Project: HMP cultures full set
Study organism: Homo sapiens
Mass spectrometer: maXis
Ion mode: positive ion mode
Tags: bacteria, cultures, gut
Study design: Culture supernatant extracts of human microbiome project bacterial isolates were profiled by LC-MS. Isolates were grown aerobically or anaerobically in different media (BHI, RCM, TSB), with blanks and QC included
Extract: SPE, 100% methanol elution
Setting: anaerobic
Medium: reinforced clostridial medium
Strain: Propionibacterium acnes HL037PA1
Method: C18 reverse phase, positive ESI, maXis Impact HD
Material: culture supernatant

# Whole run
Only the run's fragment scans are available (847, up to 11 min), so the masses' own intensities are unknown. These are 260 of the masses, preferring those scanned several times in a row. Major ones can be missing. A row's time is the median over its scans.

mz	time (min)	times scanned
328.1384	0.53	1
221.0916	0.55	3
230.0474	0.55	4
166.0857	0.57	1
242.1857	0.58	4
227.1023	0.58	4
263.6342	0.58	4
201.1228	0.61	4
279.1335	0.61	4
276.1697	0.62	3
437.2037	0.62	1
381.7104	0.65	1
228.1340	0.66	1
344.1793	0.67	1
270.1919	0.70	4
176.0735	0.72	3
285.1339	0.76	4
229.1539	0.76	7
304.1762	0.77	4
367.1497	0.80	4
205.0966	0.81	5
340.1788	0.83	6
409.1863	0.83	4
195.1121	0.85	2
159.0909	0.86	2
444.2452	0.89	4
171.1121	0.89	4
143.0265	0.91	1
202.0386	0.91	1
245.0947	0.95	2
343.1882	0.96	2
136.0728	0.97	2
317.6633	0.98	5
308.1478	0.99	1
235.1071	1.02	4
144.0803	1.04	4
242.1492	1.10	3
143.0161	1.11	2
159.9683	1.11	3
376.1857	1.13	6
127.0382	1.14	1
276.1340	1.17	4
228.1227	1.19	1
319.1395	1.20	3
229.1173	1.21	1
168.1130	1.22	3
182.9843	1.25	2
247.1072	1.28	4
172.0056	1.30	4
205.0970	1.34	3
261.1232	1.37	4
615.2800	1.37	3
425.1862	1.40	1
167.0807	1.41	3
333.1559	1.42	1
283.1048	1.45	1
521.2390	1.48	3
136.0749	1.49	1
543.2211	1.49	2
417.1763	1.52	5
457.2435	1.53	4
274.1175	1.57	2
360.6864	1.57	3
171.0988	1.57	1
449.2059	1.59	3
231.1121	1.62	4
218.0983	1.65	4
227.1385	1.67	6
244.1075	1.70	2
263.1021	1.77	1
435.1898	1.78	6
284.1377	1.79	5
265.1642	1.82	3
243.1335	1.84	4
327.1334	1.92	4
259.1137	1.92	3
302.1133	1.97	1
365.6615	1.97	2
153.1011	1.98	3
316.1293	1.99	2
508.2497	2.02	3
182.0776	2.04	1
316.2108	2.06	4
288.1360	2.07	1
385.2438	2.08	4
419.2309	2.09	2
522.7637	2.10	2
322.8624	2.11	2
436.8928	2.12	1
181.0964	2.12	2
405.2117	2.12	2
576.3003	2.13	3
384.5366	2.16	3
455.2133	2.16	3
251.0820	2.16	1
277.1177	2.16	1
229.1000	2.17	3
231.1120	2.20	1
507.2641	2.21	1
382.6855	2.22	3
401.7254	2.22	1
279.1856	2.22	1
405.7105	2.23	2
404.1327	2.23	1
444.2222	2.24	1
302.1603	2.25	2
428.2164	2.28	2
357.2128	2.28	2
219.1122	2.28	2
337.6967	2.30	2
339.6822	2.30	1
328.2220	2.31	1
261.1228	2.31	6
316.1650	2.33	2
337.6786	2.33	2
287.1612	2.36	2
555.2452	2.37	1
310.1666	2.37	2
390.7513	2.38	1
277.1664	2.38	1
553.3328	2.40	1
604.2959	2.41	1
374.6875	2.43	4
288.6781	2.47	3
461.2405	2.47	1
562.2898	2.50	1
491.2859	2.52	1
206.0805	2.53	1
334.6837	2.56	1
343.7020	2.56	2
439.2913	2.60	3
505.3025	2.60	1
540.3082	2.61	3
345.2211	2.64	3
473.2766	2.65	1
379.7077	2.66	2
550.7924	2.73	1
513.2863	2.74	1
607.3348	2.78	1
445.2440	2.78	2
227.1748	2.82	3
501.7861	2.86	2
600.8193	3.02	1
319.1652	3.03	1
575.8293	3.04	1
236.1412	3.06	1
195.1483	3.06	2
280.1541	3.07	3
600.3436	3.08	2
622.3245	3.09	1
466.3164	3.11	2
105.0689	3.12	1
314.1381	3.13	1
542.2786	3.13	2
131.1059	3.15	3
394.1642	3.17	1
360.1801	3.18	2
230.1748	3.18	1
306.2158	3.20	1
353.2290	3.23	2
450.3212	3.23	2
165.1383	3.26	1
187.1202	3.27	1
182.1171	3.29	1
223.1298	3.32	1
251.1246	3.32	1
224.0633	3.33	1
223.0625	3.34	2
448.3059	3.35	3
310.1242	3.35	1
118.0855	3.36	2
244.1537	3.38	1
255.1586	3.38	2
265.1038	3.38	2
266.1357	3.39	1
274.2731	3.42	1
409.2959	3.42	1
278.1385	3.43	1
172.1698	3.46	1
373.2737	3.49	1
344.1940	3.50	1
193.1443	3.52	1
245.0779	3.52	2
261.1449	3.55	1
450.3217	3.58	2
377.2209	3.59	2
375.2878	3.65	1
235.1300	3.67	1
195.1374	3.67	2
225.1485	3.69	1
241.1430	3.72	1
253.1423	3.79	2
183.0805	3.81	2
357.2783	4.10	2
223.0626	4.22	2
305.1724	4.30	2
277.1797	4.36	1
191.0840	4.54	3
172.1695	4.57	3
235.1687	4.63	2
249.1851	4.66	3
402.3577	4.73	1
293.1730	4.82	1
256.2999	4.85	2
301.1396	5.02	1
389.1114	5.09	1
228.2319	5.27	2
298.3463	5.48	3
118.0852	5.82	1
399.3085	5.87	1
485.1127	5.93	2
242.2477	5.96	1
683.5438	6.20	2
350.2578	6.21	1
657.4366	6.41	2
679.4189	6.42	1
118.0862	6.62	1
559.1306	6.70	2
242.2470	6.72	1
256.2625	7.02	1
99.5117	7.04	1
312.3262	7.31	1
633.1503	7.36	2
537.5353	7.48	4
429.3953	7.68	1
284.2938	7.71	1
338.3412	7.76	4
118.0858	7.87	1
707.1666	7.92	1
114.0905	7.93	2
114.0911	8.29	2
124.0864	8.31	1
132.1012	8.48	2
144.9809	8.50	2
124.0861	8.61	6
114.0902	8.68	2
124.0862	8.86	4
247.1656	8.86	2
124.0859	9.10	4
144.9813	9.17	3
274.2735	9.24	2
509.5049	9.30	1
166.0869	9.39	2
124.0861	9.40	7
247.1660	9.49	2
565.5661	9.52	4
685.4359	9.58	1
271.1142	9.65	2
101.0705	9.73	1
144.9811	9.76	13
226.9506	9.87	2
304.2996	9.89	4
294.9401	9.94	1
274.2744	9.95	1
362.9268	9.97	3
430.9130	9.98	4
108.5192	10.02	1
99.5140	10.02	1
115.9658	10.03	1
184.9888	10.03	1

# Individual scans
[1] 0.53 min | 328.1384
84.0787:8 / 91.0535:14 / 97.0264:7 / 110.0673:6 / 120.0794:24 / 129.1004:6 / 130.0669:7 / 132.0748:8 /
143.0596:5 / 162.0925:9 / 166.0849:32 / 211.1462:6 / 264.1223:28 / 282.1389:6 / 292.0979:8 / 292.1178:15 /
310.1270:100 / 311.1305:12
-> Tentatively O=CC(NC(Cc1ccccc1)C(=O)O)C(O)C(O)C(O)CO or a related isomer (C15H21NO7, [M+H]+). Likely class: Carboxylic acids and derivatives.
Structure candidates for C15H21NO7 [M+H]+, most likely first:
O=CC(NC(Cc1ccccc1)C(=O)O)C(O)C(O)C(O)CO (31%)
something else (69%)
Annotated peaks:
91.0535 = C7H7+
120.0794 = C8H10N+
166.0849 = C9H12NO2+ loss of C6H10O5
264.1223 = C14H18NO4+ loss of CH2O2 + H2O
292.1178 = C15H18NO5+ loss of 2 H2O
310.1270 = C15H20NO6+ loss of H2O

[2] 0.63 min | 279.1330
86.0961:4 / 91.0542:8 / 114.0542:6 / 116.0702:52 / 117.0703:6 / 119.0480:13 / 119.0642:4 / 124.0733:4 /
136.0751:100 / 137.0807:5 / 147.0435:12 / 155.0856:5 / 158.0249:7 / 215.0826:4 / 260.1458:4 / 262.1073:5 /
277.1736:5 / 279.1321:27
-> Tentative: tyrosyl-proline (C14H18N2O4, [M+H]+), NC(Cc1ccc(O)cc1)C(=O)N1CCCC1C(=O)O, or a close isomer. (Carboxylic acids and derivatives).
Annotated peaks:
86.0961 = C5H12N+ loss of C9H7NO4
91.0542 = C7H7+ loss of C7H12N2O4
114.0542 = C5H8NO2+ loss of C9H11NO2
116.0702 = C5H10NO2+ loss of C9H9NO2
117.0703 = C9H9+ loss of C5H10N2O4
119.0480 = C8H7O+ loss of C6H12N2O3
136.0751 = C8H10NO+ loss of C6H9NO3
147.0435 = C9H7O2+ loss of C5H12N2O2
262.1073 = C14H16NO4+ loss of NH3
279.1321 = C14H19N2O4+ (precursor)

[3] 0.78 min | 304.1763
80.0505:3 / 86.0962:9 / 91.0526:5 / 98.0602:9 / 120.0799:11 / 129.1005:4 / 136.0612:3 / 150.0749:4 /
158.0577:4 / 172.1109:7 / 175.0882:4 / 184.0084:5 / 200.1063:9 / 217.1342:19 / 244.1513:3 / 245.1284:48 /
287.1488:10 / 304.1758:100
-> Likely N=C(N)NCCCC1NC(=O)C(Cc2ccccc2)NC1=O or a close isomer (C15H21N5O2, [M+H]+). Likely class: Carboxylic acids and derivatives.
Annotated peaks:
86.0962 = C5H12N+
98.0602 = C5H8NO+
120.0799 = C8H10N+ loss of C7H12N4O2
136.0612 = C5H6N5+ loss of C10H16O2
172.1109 = C12H14N+ loss of C3H8N4O2
200.1063 = C13H14NO+ loss of C2H8N4O
217.1342 = C13H17N2O+ loss of C2H5N3O
245.1284 = C14H17N2O2+ loss of CH5N3
287.1488 = C15H19N4O2+ loss of NH3
304.1758 = C15H22N5O2+ (precursor)

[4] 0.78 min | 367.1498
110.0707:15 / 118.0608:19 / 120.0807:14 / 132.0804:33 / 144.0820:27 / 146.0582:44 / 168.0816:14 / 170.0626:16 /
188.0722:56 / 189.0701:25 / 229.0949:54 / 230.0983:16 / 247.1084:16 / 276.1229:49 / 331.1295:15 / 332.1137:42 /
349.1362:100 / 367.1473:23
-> Likely 1-beta-D-Glucopyranosyl-L-tryptophan, NC(Cc1cn(C2OC(CO)C(O)C(O)C2O)c2ccccc12)C(=O)O or a close isomer (C17H22N2O7, [M+H]+).
Structure candidates for C17H22N2O7 [M+H]+, most likely first:
1-beta-D-Glucopyranosyl-L-tryptophan, NC(Cc1cn(C2OC(CO)C(O)C(O)C2O)c2ccccc12)C(=O)O (45%)
Tryptophan 2-C-mannoside, NC(Cc1c(C2OC(CO)C(O)C(O)C2O)[nH]c2ccccc12)C(=O)O (7%)
NC(Cc1c[nH]c2ccccc12)C(=O)OC1C(O)OC(CO)C(O)C1O (5%)
O=C(O)C(Cc1c[nH]c2ccccc12)NC1OC(CO)C(O)C(O)C1O (4%)
NC(Cc1c[nH]c2ccccc12)C(=O)OCC1(O)OC(CO)C(O)C1O (3%)
something else (36%)
Annotated peaks:
120.0807 = C8H10N+
132.0804 = C9H10N+
168.0816 = C12H10N+ loss of C5H13NO7
189.0701 = C15H9+
229.0949 = C13H13N2O2+ loss of C4H10O5
247.1084 = C13H15N2O3+ loss of C4H8O4
276.1229 = C15H18NO4+ loss of C2H5NO3
331.1295 = C17H19N2O5+ loss of 2 H2O
332.1137 = C17H18NO6+ loss of H2O + NH3
349.1362 = C17H21N2O6+ loss of H2O
367.1473 = C17H23N2O7+ (precursor)

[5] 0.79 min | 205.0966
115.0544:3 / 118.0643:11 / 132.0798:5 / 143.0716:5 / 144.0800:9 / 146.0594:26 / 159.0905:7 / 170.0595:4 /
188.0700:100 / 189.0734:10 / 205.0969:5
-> Putatively Tryptophan (C11H12N2O2, [M+H]+): NC(Cc1c[nH]c2ccccc12)C(=O)O The spectrum does not separate it from O=C(O)CNCc1c[nH]c2ccccc12. Compound class: Organoheterocyclic compounds / Indoles and derivatives.
Annotated peaks:
115.0544 = C9H7+ loss of C2H6N2O2
118.0643 = C8H8N+ loss of C3H5NO2
132.0798 = C9H10N+ loss of C2H3NO2
144.0800 = C10H10N+ loss of CH3NO2
146.0594 = C9H8NO+ loss of C2H5NO
159.0905 = C10H11N2+ loss of CH2O2
170.0595 = C11H8NO+ loss of H2O + NH3
188.0700 = C11H10NO2+ loss of NH3
205.0969 = C11H13N2O2+ (precursor)

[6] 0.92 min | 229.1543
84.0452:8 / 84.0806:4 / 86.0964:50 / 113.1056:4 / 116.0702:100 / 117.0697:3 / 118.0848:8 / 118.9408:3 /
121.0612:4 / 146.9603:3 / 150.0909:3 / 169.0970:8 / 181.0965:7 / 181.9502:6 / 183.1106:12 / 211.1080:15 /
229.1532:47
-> Likely formula C11H20N2O3 ([M+H]+, ion C11H21N2O3+). Likely class: Carboxylic acids and derivatives.
Structure candidates for C11H20N2O3 [M+H]+, most likely first:
H-Ile-Pro-OH, CCC(C)C(N)C(=O)N1CCCC1C(=O)O (7%)
Leucylproline, CC(C)CC(N)C(=O)N1CCCC1C(=O)O (4%)
something else (89%)
Annotated peaks:
84.0452 = C4H6NO+ loss of C7H15NO2
86.0964 = C5H12N+ loss of C6H9NO3
116.0702 = C5H10NO2+ loss of C6H11NO
118.0848 = C5H12NO2+ loss of C6H9NO
169.0970 = C8H13N2O2+ loss of C3H8O
181.0965 = C9H13N2O2+
229.1532 = C11H21N2O3+ (precursor)

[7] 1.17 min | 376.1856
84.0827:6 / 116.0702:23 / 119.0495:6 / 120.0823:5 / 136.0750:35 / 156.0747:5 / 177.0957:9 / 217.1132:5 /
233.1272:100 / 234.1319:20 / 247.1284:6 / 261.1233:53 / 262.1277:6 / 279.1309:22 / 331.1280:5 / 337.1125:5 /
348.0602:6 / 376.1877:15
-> Likely Pro-Tyr-Pro, O=C(NC(Cc1ccc(O)cc1)C(=O)N1CCCC1C(=O)O)C1CCCN1 or a close isomer (C19H25N3O5, [M+H]+).
Annotated peaks:
116.0702 = C5H10NO2+
119.0495 = C8H7O+
136.0750 = C8H10NO+
233.1272 = C13H17N2O2+ loss of C6H9NO3
247.1284 = C10H19N2O5+ loss of C9H7N
261.1233 = C14H17N2O3+ loss of C5H9NO2
331.1280 = C17H19N2O5+ loss of C2H7N
376.1877 = C19H26N3O5+ (precursor)

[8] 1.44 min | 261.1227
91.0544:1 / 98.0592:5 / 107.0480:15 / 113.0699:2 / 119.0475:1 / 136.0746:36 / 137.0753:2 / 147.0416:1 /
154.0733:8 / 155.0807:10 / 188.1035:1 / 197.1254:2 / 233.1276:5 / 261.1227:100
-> Tentative: cyclo(tyrosyl-prolyl) (C14H16N2O3, [M+H]+), O=C1C(Cc2ccc(O)cc2)N=C(O)C2CCCN12, or a close isomer. Class: Carboxylic acids and derivatives.
Annotated peaks:
91.0544 = C7H7+ loss of C7H10N2O3
98.0592 = C5H8NO+ loss of C9H9NO2
107.0480 = C7H7O+ loss of C7H10N2O2
113.0699 = C5H9N2O+ loss of C9H8O2
136.0746 = C8H10NO+ loss of C6H7NO2
154.0733 = C7H10N2O2+•
155.0807 = C7H11N2O2+ loss of C7H6O
233.1276 = C13H17N2O2+ loss of CO
261.1227 = C14H17N2O3+ (precursor)

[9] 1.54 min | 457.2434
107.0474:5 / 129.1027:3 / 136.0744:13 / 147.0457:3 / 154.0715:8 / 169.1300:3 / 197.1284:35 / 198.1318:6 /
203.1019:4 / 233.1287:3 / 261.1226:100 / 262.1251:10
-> Tentatively Mabetailiamide, CC(C)C1NC(=O)C2CCCN2C(=O)C(Cc2ccc(O)cc2)NC(=O)C2CCCN2C1=O or a related isomer (C24H32N4O5, [M+H]+). Likely class: Carboxylic acids and derivatives.
Annotated peaks:
136.0744 = C8H10NO+
154.0715 = C4H12NO5+
197.1284 = C10H17N2O2+
261.1226 = C14H17N2O3+ loss of C10H16N2O2

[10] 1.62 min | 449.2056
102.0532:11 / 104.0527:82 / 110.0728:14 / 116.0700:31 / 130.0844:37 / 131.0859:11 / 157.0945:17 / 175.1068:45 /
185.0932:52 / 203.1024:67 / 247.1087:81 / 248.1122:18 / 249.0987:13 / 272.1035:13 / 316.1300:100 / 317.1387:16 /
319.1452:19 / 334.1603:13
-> Likely CSCCC(NC(=O)C(NC(=O)C(N)C(C)O)C(C)O)C(=O)N1CCCC1C(=O)O or a close isomer (C18H32N4O7S, [M+H]+). Likely class: Carboxylic acids and derivatives.
Annotated peaks:
104.0527 = C4H10NS+
116.0700 = C5H10NO2+
175.1068 = C7H15N2O3+
185.0932 = C11H11N3+•
203.1024 = C8H15N2O4+
247.1087 = C10H19N2O3S+
319.1452 = C17H23N2O2S+
334.1603 = C13H24N3O7+ loss of C5H9NS

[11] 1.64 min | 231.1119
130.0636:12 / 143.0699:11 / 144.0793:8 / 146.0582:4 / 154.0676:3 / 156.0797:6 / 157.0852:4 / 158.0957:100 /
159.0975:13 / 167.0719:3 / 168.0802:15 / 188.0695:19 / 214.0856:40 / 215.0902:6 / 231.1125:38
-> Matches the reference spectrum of Tetrahydroharman-3-carboxylic acid. Formula C13H14N2O2, ion [M+H]+, structure CC1NC(C(=O)O)Cc2c1[nH]c1ccccc21. Belongs to Harmala alkaloids.
Annotated peaks:
130.0636 = C9H8N+ indolylmethyl (quinolinium)
144.0793 = C10H10N+ loss of C3H5NO2
156.0797 = C11H10N+ loss of C2H5NO2
158.0957 = C11H12N+ loss of C2H3NO2
168.0802 = C12H10N+ loss of CH5NO2
188.0695 = C11H10NO2+ loss of C2H5N
214.0856 = C13H12NO2+ loss of NH3
231.1125 = C13H15N2O2+ (precursor)

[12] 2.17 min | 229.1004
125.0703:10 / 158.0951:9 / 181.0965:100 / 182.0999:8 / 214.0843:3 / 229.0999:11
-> Tentatively cyclo(methionylpropyl), CSCCC1NC(=O)C2CCCN2C1=O or a related isomer (C10H16N2O2S, [M+H]+). Likely class: Carboxylic acids and derivatives.
Annotated peaks:
125.0703 = C6H9N2O+ loss of C4H8OS
181.0965 = C9H13N2O2+ loss of CH4S
229.0999 = C10H17N2O2S+ (precursor)

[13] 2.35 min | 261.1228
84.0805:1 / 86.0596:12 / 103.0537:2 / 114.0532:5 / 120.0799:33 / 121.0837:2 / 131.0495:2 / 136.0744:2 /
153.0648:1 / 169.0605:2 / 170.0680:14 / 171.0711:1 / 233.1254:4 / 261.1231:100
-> Formula C14H16N2O3, ion [M+H]+. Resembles cyclo(Phe-4-Hyp) (O=C1NC(Cc2ccccc2)C(=O)N2CC(O)CC12) but not peak for peak; possibly an isomer. Class: Organic acids and derivatives > Carboxylic acids and derivatives.
Annotated peaks:
103.0537 = C8H7+ loss of C6H10N2O3
120.0799 = C8H10N+ loss of C6H7NO3
131.0495 = C9H7O+ loss of C5H10N2O2
170.0680 = C7H10N2O3+•
261.1231 = C14H17N2O3+ (precursor)

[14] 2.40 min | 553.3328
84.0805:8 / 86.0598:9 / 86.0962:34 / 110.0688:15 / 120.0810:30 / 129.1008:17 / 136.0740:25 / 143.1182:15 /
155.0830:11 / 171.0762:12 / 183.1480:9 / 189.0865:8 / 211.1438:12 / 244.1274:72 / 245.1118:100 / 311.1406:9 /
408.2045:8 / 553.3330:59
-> Tentatively CC(C)CC(N)C(=O)N1CCCC1C(=O)NC(C(=O)N1CCCC1C(=O)NC(CCC(N)=O)C(=O)O)C(C)C or a related isomer (C26H44N6O7, [M+H]+).
Annotated peaks:
84.0805 = C5H10N+
86.0598 = C4H8NO+
86.0962 = C5H12N+
120.0810 = C8H10N+
136.0740 = C6H8N4+•
143.1182 = C7H15N2O+
171.0762 = C7H11N2O3+
183.1480 = C10H19N2O+
211.1438 = C11H19N2O2+
244.1274 = C10H18N3O4+
245.1118 = C10H17N2O5+
553.3330 = C26H45N6O7+ (precursor)

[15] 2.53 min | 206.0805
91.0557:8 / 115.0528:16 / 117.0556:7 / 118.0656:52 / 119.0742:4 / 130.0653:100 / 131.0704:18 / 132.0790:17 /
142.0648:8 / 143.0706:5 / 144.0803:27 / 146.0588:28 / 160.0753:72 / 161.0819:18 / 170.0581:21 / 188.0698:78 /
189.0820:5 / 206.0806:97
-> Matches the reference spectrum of Indolelactic acid. Formula C11H11NO3, ion [M+H]+, structure O=C(O)C(O)Cc1c[nH]c2ccccc12. Stereochemistry is not determined. Belongs to Organoheterocyclic compounds > Indoles and derivatives.
Annotated peaks:
115.0528 = C9H7+ loss of C2H5NO3
118.0656 = C8H8N+ from *c1c[nH]c2ccccc12
130.0653 = C9H8N+ indolylmethyl (quinolinium)
142.0648 = C10H8N+ loss of CH2O2 + H2O
144.0803 = C10H10N+ loss of CH2O3
146.0588 = C9H8NO+ loss of C2H4O2
160.0753 = C10H10NO+ loss of CH2O2
188.0698 = C11H10NO2+ loss of H2O
206.0806 = C11H12NO3+ (precursor)

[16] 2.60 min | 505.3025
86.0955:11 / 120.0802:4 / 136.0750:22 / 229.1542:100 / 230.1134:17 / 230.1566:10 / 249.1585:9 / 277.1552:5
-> Tentatively CCC(C)C(NC(=O)C1CCCN1C(=O)C(NC(=O)C(N)Cc1ccc(O)cc1)C(C)CC)C(=O)O or a related isomer (C26H40N4O6, [M+H]+).
Structure candidates for C26H40N4O6 [M+H]+, most likely first:
CCC(C)C(NC(=O)C1CCCN1C(=O)C(NC(=O)C(N)Cc1ccc(O)cc1)C(C)CC)C(=O)O (38%)
CCC(C)C(NC(=O)C1CCCN1C(=O)C(CC(C)C)NC(=O)C(N)Cc1ccc(O)cc1)C(=O)O (in silico) (3%)
CCC(C)C(NC(=O)C(N)Cc1ccc(O)cc1)C(=O)N1CCCC1C(=O)NC(CC(C)C)C(=O)O (in silico) (3%)
something else (56%)
Annotated peaks:
86.0955 = C5H12N+
136.0750 = C8H10NO+
229.1542 = C11H21N2O3+
230.1134 = C9H16N3O4+
249.1585 = C14H21N2O2+
277.1552 = C15H21N2O3+

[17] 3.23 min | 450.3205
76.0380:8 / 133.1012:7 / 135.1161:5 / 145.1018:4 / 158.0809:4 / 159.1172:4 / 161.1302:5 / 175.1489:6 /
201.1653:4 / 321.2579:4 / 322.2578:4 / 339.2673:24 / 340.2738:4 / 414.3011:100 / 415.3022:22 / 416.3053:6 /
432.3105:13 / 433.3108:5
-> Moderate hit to Glycoursodeoxycholic acid, C1C(O)C2C(CCC3(C)C(C(C)CCC(=O)NCC(=O)O)CCC23)C2(C)CCC(O)CC12; C26H43NO5 as [M+H]+. The formula is firmer than the structure. The spectrum does not separate it from Glycohyodeoxycholic acid (CC(CCC(=O)NCC(=O)O)C1CCC2C3CC(O)C4CC(O)CCC4(C)C3CCC12C). (Steroids and steroid derivatives).
Annotated peaks:
135.1161 = C10H15+
158.0809 = C7H12NO3+
175.1489 = C13H19+
321.2579 = C24H33+
322.2578 = C16H36NO5+ loss of C10H8
339.2673 = C24H35O+
414.3011 = C26H40NO3+ loss of 2 H2O
432.3105 = C26H42NO4+ loss of H2O

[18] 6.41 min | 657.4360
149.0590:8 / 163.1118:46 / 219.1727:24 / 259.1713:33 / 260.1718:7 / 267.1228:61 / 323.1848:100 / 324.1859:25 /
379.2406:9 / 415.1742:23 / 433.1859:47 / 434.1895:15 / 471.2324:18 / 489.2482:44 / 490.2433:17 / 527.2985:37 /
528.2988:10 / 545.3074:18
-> Tentatively CC(C)(C)c1cc(CCC(=O)OCC(CO)(CO)COC(=O)CCc2cc(C(C)(C)C)c(O)c(C(C)(C)C)c2)cc(C(C)(C)C)c1O (C39H60O8, [M+H]+). Likely class: Benzene and substituted derivatives.
Structure candidates for C39H60O8 [M+H]+, most likely first:
CC(C)(C)c1cc(CCC(=O)OCC(CO)(CO)COC(=O)CCc2cc(C(C)(C)C)c(O)c(C(C)(C)C)c2)cc(C(C)(C)C)c1O (62%)
CC(C)(C)c1cc(CCC(=O)OCC(C)(COC(=O)CCc2cc(C(C)(C)C)c(O)c(C(C)(C)C)c2)C(O)O)cc(C(C)(C)C)c1O (7%)
something else (31%)
Annotated peaks:
149.0590 = C9H9O2+
163.1118 = C11H15O+
219.1727 = C15H23O+
267.1228 = C14H19O5+
323.1848 = C18H27O5+
415.1742 = C23H27O7+
433.1859 = C23H29O8+
489.2482 = C27H37O8+ loss of C12H24
527.2985 = C31H43O7+ loss of C8H18O
545.3074 = C31H45O8+ loss of C8H16

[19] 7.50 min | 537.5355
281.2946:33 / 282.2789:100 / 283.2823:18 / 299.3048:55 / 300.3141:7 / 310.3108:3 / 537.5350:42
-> Tentatively N-[2-(hexadecanoylamino)ethyl]hexadecanamide, CCCCCCCCCCCCCCCC(=O)NCCNC(=O)CCCCCCCCCCCCCCC or a related isomer (C34H68N2O2, [M+H]+). Likely class: Fatty Acyls.
Annotated peaks:
281.2946 = C18H37N2+
282.2789 = C18H36NO+
299.3048 = C18H39N2O+
537.5350 = C34H69N2O2+ (precursor)

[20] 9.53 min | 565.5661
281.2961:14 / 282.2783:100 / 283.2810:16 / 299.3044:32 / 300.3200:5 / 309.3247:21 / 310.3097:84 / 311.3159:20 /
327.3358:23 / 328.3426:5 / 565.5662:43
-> Likely N-[2-(hexadecanoylamino)ethyl]octadecanamide, CCCCCCCCCCCCCCCCCC(=O)NCCNC(=O)CCCCCCCCCCCCCCC or a close isomer (C36H72N2O2, [M+H]+). Likely class: Fatty Acyls.
Annotated peaks:
281.2961 = C18H37N2+
282.2783 = C18H36NO+
299.3044 = C18H39N2O+
309.3247 = C20H41N2+
310.3097 = C20H40NO+
327.3358 = C20H43N2O+
565.5662 = C36H73N2O2+ (precursor)

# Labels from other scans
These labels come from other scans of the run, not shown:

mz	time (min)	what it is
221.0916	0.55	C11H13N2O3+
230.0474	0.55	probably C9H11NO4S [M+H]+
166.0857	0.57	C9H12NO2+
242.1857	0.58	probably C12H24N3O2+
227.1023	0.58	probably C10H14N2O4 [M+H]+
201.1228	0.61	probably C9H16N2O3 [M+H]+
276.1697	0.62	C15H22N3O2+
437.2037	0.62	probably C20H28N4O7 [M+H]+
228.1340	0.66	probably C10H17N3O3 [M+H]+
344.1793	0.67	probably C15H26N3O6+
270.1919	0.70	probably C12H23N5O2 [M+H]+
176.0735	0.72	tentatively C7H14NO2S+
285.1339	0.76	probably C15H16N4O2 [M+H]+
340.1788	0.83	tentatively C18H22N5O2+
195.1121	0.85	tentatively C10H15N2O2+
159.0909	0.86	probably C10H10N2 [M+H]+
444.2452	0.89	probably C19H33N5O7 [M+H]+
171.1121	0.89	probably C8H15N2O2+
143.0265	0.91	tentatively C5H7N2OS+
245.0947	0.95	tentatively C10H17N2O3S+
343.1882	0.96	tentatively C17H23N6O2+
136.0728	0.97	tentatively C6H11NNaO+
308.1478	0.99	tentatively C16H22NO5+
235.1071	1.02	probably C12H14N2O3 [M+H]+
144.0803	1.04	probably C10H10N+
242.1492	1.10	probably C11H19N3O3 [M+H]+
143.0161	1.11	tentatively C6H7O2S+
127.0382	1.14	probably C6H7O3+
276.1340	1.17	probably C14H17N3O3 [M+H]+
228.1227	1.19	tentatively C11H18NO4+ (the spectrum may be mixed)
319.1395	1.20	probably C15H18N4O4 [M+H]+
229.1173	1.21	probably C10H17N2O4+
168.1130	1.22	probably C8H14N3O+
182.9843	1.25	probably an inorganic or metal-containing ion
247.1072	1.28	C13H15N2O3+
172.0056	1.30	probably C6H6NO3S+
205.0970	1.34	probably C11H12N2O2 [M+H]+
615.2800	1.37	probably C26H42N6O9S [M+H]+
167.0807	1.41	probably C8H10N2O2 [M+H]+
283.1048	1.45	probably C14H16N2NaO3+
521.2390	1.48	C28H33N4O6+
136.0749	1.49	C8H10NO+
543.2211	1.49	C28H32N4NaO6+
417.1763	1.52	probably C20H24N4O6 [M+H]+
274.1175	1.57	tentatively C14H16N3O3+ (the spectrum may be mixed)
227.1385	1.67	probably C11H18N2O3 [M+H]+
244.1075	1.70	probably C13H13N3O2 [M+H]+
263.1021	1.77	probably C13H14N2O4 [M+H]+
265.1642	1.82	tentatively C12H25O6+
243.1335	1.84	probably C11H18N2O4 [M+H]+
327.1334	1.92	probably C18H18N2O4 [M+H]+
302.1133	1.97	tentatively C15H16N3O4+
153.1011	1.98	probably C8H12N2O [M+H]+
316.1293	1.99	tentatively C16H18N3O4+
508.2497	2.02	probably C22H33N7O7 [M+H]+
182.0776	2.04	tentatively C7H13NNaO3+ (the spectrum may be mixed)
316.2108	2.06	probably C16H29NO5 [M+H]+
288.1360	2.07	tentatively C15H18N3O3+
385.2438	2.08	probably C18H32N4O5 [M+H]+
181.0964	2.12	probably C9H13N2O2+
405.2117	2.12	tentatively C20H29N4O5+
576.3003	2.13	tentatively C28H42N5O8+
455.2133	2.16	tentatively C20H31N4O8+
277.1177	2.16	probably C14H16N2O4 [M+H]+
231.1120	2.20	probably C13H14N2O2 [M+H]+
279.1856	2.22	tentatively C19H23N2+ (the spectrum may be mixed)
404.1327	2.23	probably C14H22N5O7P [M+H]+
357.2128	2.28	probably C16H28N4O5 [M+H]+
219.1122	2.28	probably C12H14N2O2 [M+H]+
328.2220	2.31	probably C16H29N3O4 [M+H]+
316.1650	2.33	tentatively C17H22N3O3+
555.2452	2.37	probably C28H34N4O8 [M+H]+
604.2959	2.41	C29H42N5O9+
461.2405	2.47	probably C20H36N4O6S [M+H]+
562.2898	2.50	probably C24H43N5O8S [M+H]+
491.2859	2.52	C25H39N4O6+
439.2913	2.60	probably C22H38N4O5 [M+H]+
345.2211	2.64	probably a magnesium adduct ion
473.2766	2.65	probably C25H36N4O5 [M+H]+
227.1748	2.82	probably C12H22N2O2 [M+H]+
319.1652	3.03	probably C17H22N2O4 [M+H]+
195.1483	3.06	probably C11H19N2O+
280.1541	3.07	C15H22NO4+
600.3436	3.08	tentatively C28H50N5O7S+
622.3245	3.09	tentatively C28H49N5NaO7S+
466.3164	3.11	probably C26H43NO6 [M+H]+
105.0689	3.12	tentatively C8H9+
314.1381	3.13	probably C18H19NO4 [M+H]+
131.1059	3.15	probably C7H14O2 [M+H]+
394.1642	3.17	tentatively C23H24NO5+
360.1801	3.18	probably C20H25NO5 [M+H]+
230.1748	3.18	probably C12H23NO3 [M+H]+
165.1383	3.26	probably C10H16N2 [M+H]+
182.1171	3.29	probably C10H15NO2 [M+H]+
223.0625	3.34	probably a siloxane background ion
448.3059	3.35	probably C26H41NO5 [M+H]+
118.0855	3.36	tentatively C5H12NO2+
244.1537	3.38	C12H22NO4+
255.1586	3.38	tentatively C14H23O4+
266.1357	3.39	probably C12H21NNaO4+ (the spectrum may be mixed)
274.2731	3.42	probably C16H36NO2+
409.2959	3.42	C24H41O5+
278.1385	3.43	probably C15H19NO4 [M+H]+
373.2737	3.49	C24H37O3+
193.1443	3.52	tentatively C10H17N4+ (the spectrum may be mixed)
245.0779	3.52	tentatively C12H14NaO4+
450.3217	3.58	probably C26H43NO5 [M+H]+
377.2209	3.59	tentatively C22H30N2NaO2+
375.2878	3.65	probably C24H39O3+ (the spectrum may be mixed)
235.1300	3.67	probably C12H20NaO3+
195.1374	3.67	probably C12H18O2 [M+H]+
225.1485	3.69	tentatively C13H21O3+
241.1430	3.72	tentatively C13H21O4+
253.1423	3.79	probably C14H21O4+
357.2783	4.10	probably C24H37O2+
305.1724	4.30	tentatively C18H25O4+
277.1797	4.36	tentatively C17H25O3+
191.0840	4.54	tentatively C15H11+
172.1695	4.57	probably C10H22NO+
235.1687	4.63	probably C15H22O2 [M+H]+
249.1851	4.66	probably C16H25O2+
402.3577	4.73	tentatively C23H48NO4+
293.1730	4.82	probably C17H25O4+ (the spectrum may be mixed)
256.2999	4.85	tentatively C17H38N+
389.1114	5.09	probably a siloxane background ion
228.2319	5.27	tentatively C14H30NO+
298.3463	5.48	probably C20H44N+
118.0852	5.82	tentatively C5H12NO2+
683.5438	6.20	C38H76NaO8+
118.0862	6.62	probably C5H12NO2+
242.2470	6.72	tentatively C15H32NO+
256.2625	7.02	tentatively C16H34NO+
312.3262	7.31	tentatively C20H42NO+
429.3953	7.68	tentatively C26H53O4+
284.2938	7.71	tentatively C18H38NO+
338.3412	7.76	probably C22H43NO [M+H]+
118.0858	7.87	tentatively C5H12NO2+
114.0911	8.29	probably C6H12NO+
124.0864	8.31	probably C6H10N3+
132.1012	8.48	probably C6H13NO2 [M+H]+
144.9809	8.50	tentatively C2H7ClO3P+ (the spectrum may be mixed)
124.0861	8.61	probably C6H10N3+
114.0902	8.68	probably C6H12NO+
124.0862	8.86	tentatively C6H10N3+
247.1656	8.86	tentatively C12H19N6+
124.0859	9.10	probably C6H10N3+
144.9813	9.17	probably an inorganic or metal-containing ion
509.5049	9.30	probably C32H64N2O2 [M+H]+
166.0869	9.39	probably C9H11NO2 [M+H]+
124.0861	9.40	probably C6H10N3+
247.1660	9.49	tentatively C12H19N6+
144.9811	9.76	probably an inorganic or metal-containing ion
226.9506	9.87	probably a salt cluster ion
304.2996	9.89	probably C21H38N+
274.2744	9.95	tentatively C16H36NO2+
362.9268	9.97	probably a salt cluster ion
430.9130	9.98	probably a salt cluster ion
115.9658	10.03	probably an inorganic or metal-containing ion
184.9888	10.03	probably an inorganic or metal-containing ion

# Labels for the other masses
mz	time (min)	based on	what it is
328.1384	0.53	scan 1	tentatively O=CC(NC(Cc1ccccc1)C(=O)O)C(O)C(O)C(O)CO or an isomer, C15H21NO7 [M+H]+
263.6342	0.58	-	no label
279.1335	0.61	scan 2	tentatively tyrosyl-proline or an isomer, C14H18N2O4 [M+H]+
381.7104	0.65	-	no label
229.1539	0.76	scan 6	probably C11H20N2O3 [M+H]+
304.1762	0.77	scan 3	likely N=C(N)NCCCC1NC(=O)C(Cc2ccccc2)NC1=O or an isomer, C15H21N5O2 [M+H]+
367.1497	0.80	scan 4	likely 1-beta-D-Glucopyranosyl-L-tryptophan or an isomer, C17H22N2O7 [M+H]+
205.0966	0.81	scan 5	putatively Tryptophan or an isomer, C11H12N2O2 [M+H]+
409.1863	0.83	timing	probably [2M+H]+ of the molecule that gives 205.0966 (putatively Tryptophan or an isomer)
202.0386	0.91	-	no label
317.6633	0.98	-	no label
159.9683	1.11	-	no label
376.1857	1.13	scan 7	likely Pro-Tyr-Pro or an isomer, C19H25N3O5 [M+H]+
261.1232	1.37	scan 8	tentatively cyclo(tyrosyl-prolyl) or an isomer, C14H16N2O3 [M+H]+
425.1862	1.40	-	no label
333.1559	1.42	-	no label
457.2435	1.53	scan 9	tentatively Mabetailiamide or an isomer, C24H32N4O5 [M+H]+
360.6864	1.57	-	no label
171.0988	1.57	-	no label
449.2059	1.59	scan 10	likely CSCCC(NC(=O)C(NC(=O)C(N)C(C)O)C(C)O)C(=O)N1CCCC1C(=O)O or an isomer, C18H32N4O7S [M+H]+
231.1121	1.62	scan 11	putatively Tetrahydroharman-3-carboxylic acid, C13H14N2O2 [M+H]+
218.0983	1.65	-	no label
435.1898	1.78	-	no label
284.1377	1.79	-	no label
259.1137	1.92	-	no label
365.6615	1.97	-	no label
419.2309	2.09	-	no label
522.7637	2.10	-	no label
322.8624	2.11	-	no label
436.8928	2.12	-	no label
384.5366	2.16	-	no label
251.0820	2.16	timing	probably [M+Na]+ of the molecule that gives 229.1000 (tentatively cyclo(methionylpropyl) or an isomer)
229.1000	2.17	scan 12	tentatively cyclo(methionylpropyl) or an isomer, C10H16N2O2S [M+H]+
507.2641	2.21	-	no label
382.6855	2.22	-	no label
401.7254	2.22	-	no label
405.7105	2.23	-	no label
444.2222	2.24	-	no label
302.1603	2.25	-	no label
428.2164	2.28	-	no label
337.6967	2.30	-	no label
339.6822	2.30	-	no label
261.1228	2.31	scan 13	tentatively cyclo(Phe-4-Hyp) or an isomer, C14H16N2O3 [M+H]+
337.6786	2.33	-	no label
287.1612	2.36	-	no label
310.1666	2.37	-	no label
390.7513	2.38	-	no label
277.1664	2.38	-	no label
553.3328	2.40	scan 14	tentatively CC(C)CC(N)C(=O)N1CCCC1C(=O)NC(C(=O)N1CCCC1C(=O)NC(CCC(N)=O)C(=O)O)C(C)C or an isomer, C26H44N6O7 [M+H]+
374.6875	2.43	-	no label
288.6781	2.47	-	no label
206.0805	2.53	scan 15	putatively Indolelactic acid, C11H11NO3 [M+H]+
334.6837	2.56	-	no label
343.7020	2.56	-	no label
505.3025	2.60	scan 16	tentatively CCC(C)C(NC(=O)C1CCCN1C(=O)C(NC(=O)C(N)Cc1ccc(O)cc1)C(C)CC)C(=O)O or an isomer, C26H40N4O6 [M+H]+
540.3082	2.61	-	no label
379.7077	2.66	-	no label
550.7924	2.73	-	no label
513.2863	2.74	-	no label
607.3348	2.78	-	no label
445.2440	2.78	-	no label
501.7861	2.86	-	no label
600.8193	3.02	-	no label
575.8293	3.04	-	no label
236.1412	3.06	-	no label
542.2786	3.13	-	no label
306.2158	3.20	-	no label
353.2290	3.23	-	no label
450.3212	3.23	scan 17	tentatively Glycoursodeoxycholic acid or an isomer, C26H43NO5 [M+H]+
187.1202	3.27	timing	probably [M+Na]+ of the molecule that gives 165.1383 (C10H16N2)
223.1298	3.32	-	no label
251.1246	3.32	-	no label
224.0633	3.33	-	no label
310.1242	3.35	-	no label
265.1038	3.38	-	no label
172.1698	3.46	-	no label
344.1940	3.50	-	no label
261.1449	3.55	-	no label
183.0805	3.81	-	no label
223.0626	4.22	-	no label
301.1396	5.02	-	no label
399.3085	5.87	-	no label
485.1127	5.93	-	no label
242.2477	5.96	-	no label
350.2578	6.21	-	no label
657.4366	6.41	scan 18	tentatively CC(C)(C)c1cc(CCC(=O)OCC(CO)(CO)COC(=O)CCc2cc(C(C)(C)C)c(O)c(C(C)(C)C)c2)cc(C(C)(C)C)c1O, C39H60O8 [M+H]+, usually a lab contaminant
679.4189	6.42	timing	probably [M+Na]+ of the molecule that gives 657.4366 (C39H60O8), usually a lab contaminant
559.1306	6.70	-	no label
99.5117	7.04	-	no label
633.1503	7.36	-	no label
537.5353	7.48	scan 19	tentatively N-[2-(hexadecanoylamino)ethyl]hexadecanamide or an isomer, C34H68N2O2 [M+H]+, usually a lab contaminant
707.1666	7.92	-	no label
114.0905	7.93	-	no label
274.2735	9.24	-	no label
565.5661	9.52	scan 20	likely N-[2-(hexadecanoylamino)ethyl]octadecanamide or an isomer, C36H72N2O2 [M+H]+, usually a lab contaminant
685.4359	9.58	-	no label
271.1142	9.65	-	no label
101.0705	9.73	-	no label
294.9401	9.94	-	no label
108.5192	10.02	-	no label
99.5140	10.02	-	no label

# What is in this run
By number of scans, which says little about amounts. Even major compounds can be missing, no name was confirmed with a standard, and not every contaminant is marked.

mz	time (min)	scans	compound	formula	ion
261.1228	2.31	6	tentatively cyclo(Phe-4-Hyp) or an isomer	C14H16N2O3	[M+H]+
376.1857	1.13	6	likely Pro-Tyr-Pro or an isomer	C19H25N3O5	[M+H]+
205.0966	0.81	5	putatively Tryptophan or an isomer	C11H12N2O2	[M+H]+
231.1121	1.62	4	putatively Tetrahydroharman-3-carboxylic acid	C13H14N2O2	[M+H]+
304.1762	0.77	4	likely N=C(N)NCCCC1NC(=O)C(Cc2ccccc2)NC1=O or an isomer	C15H21N5O2	[M+H]+
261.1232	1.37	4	tentatively cyclo(tyrosyl-prolyl) or an isomer	C14H16N2O3	[M+H]+
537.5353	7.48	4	tentatively N-[2-(hexadecanoylamino)ethyl]hexadecanamide or an isomer, usually a lab contaminant	C34H68N2O2	[M+H]+
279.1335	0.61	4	tentatively tyrosyl-proline or an isomer	C14H18N2O4	[M+H]+
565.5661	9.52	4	likely N-[2-(hexadecanoylamino)ethyl]octadecanamide or an isomer, usually a lab contaminant	C36H72N2O2	[M+H]+
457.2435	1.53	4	tentatively Mabetailiamide or an isomer	C24H32N4O5	[M+H]+
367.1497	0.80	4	likely 1-beta-D-Glucopyranosyl-L-tryptophan or an isomer	C17H22N2O7	[M+H]+
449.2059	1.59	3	likely CSCCC(NC(=O)C(NC(=O)C(N)C(C)O)C(C)O)C(=O)N1CCCC1C(=O)O or an isomer	C18H32N4O7S	[M+H]+
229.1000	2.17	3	tentatively cyclo(methionylpropyl) or an isomer	C10H16N2O2S	[M+H]+
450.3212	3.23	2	tentatively Glycoursodeoxycholic acid or an isomer	C26H43NO5	[M+H]+
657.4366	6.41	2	tentatively CC(C)(C)c1cc(CCC(=O)OCC(CO)(CO)COC(=O)CCc2cc(C(C)(C)C)c(O)c(C(C)(C)C)c2)cc(C(C)(C)C)c1O, usually a lab contaminant	C39H60O8	[M+H]+
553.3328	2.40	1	tentatively CC(C)CC(N)C(=O)N1CCCC1C(=O)NC(C(=O)N1CCCC1C(=O)NC(CCC(N)=O)C(=O)O)C(C)C or an isomer	C26H44N6O7	[M+H]+
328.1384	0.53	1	tentatively O=CC(NC(Cc1ccccc1)C(=O)O)C(O)C(O)C(O)CO or an isomer	C15H21NO7	[M+H]+
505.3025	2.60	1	tentatively CCC(C)C(NC(=O)C1CCCN1C(=O)C(NC(=O)C(N)Cc1ccc(O)cc1)C(C)CC)C(=O)O or an isomer	C26H40N4O6	[M+H]+
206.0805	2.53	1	putatively Indolelactic acid	C11H11NO3	[M+H]+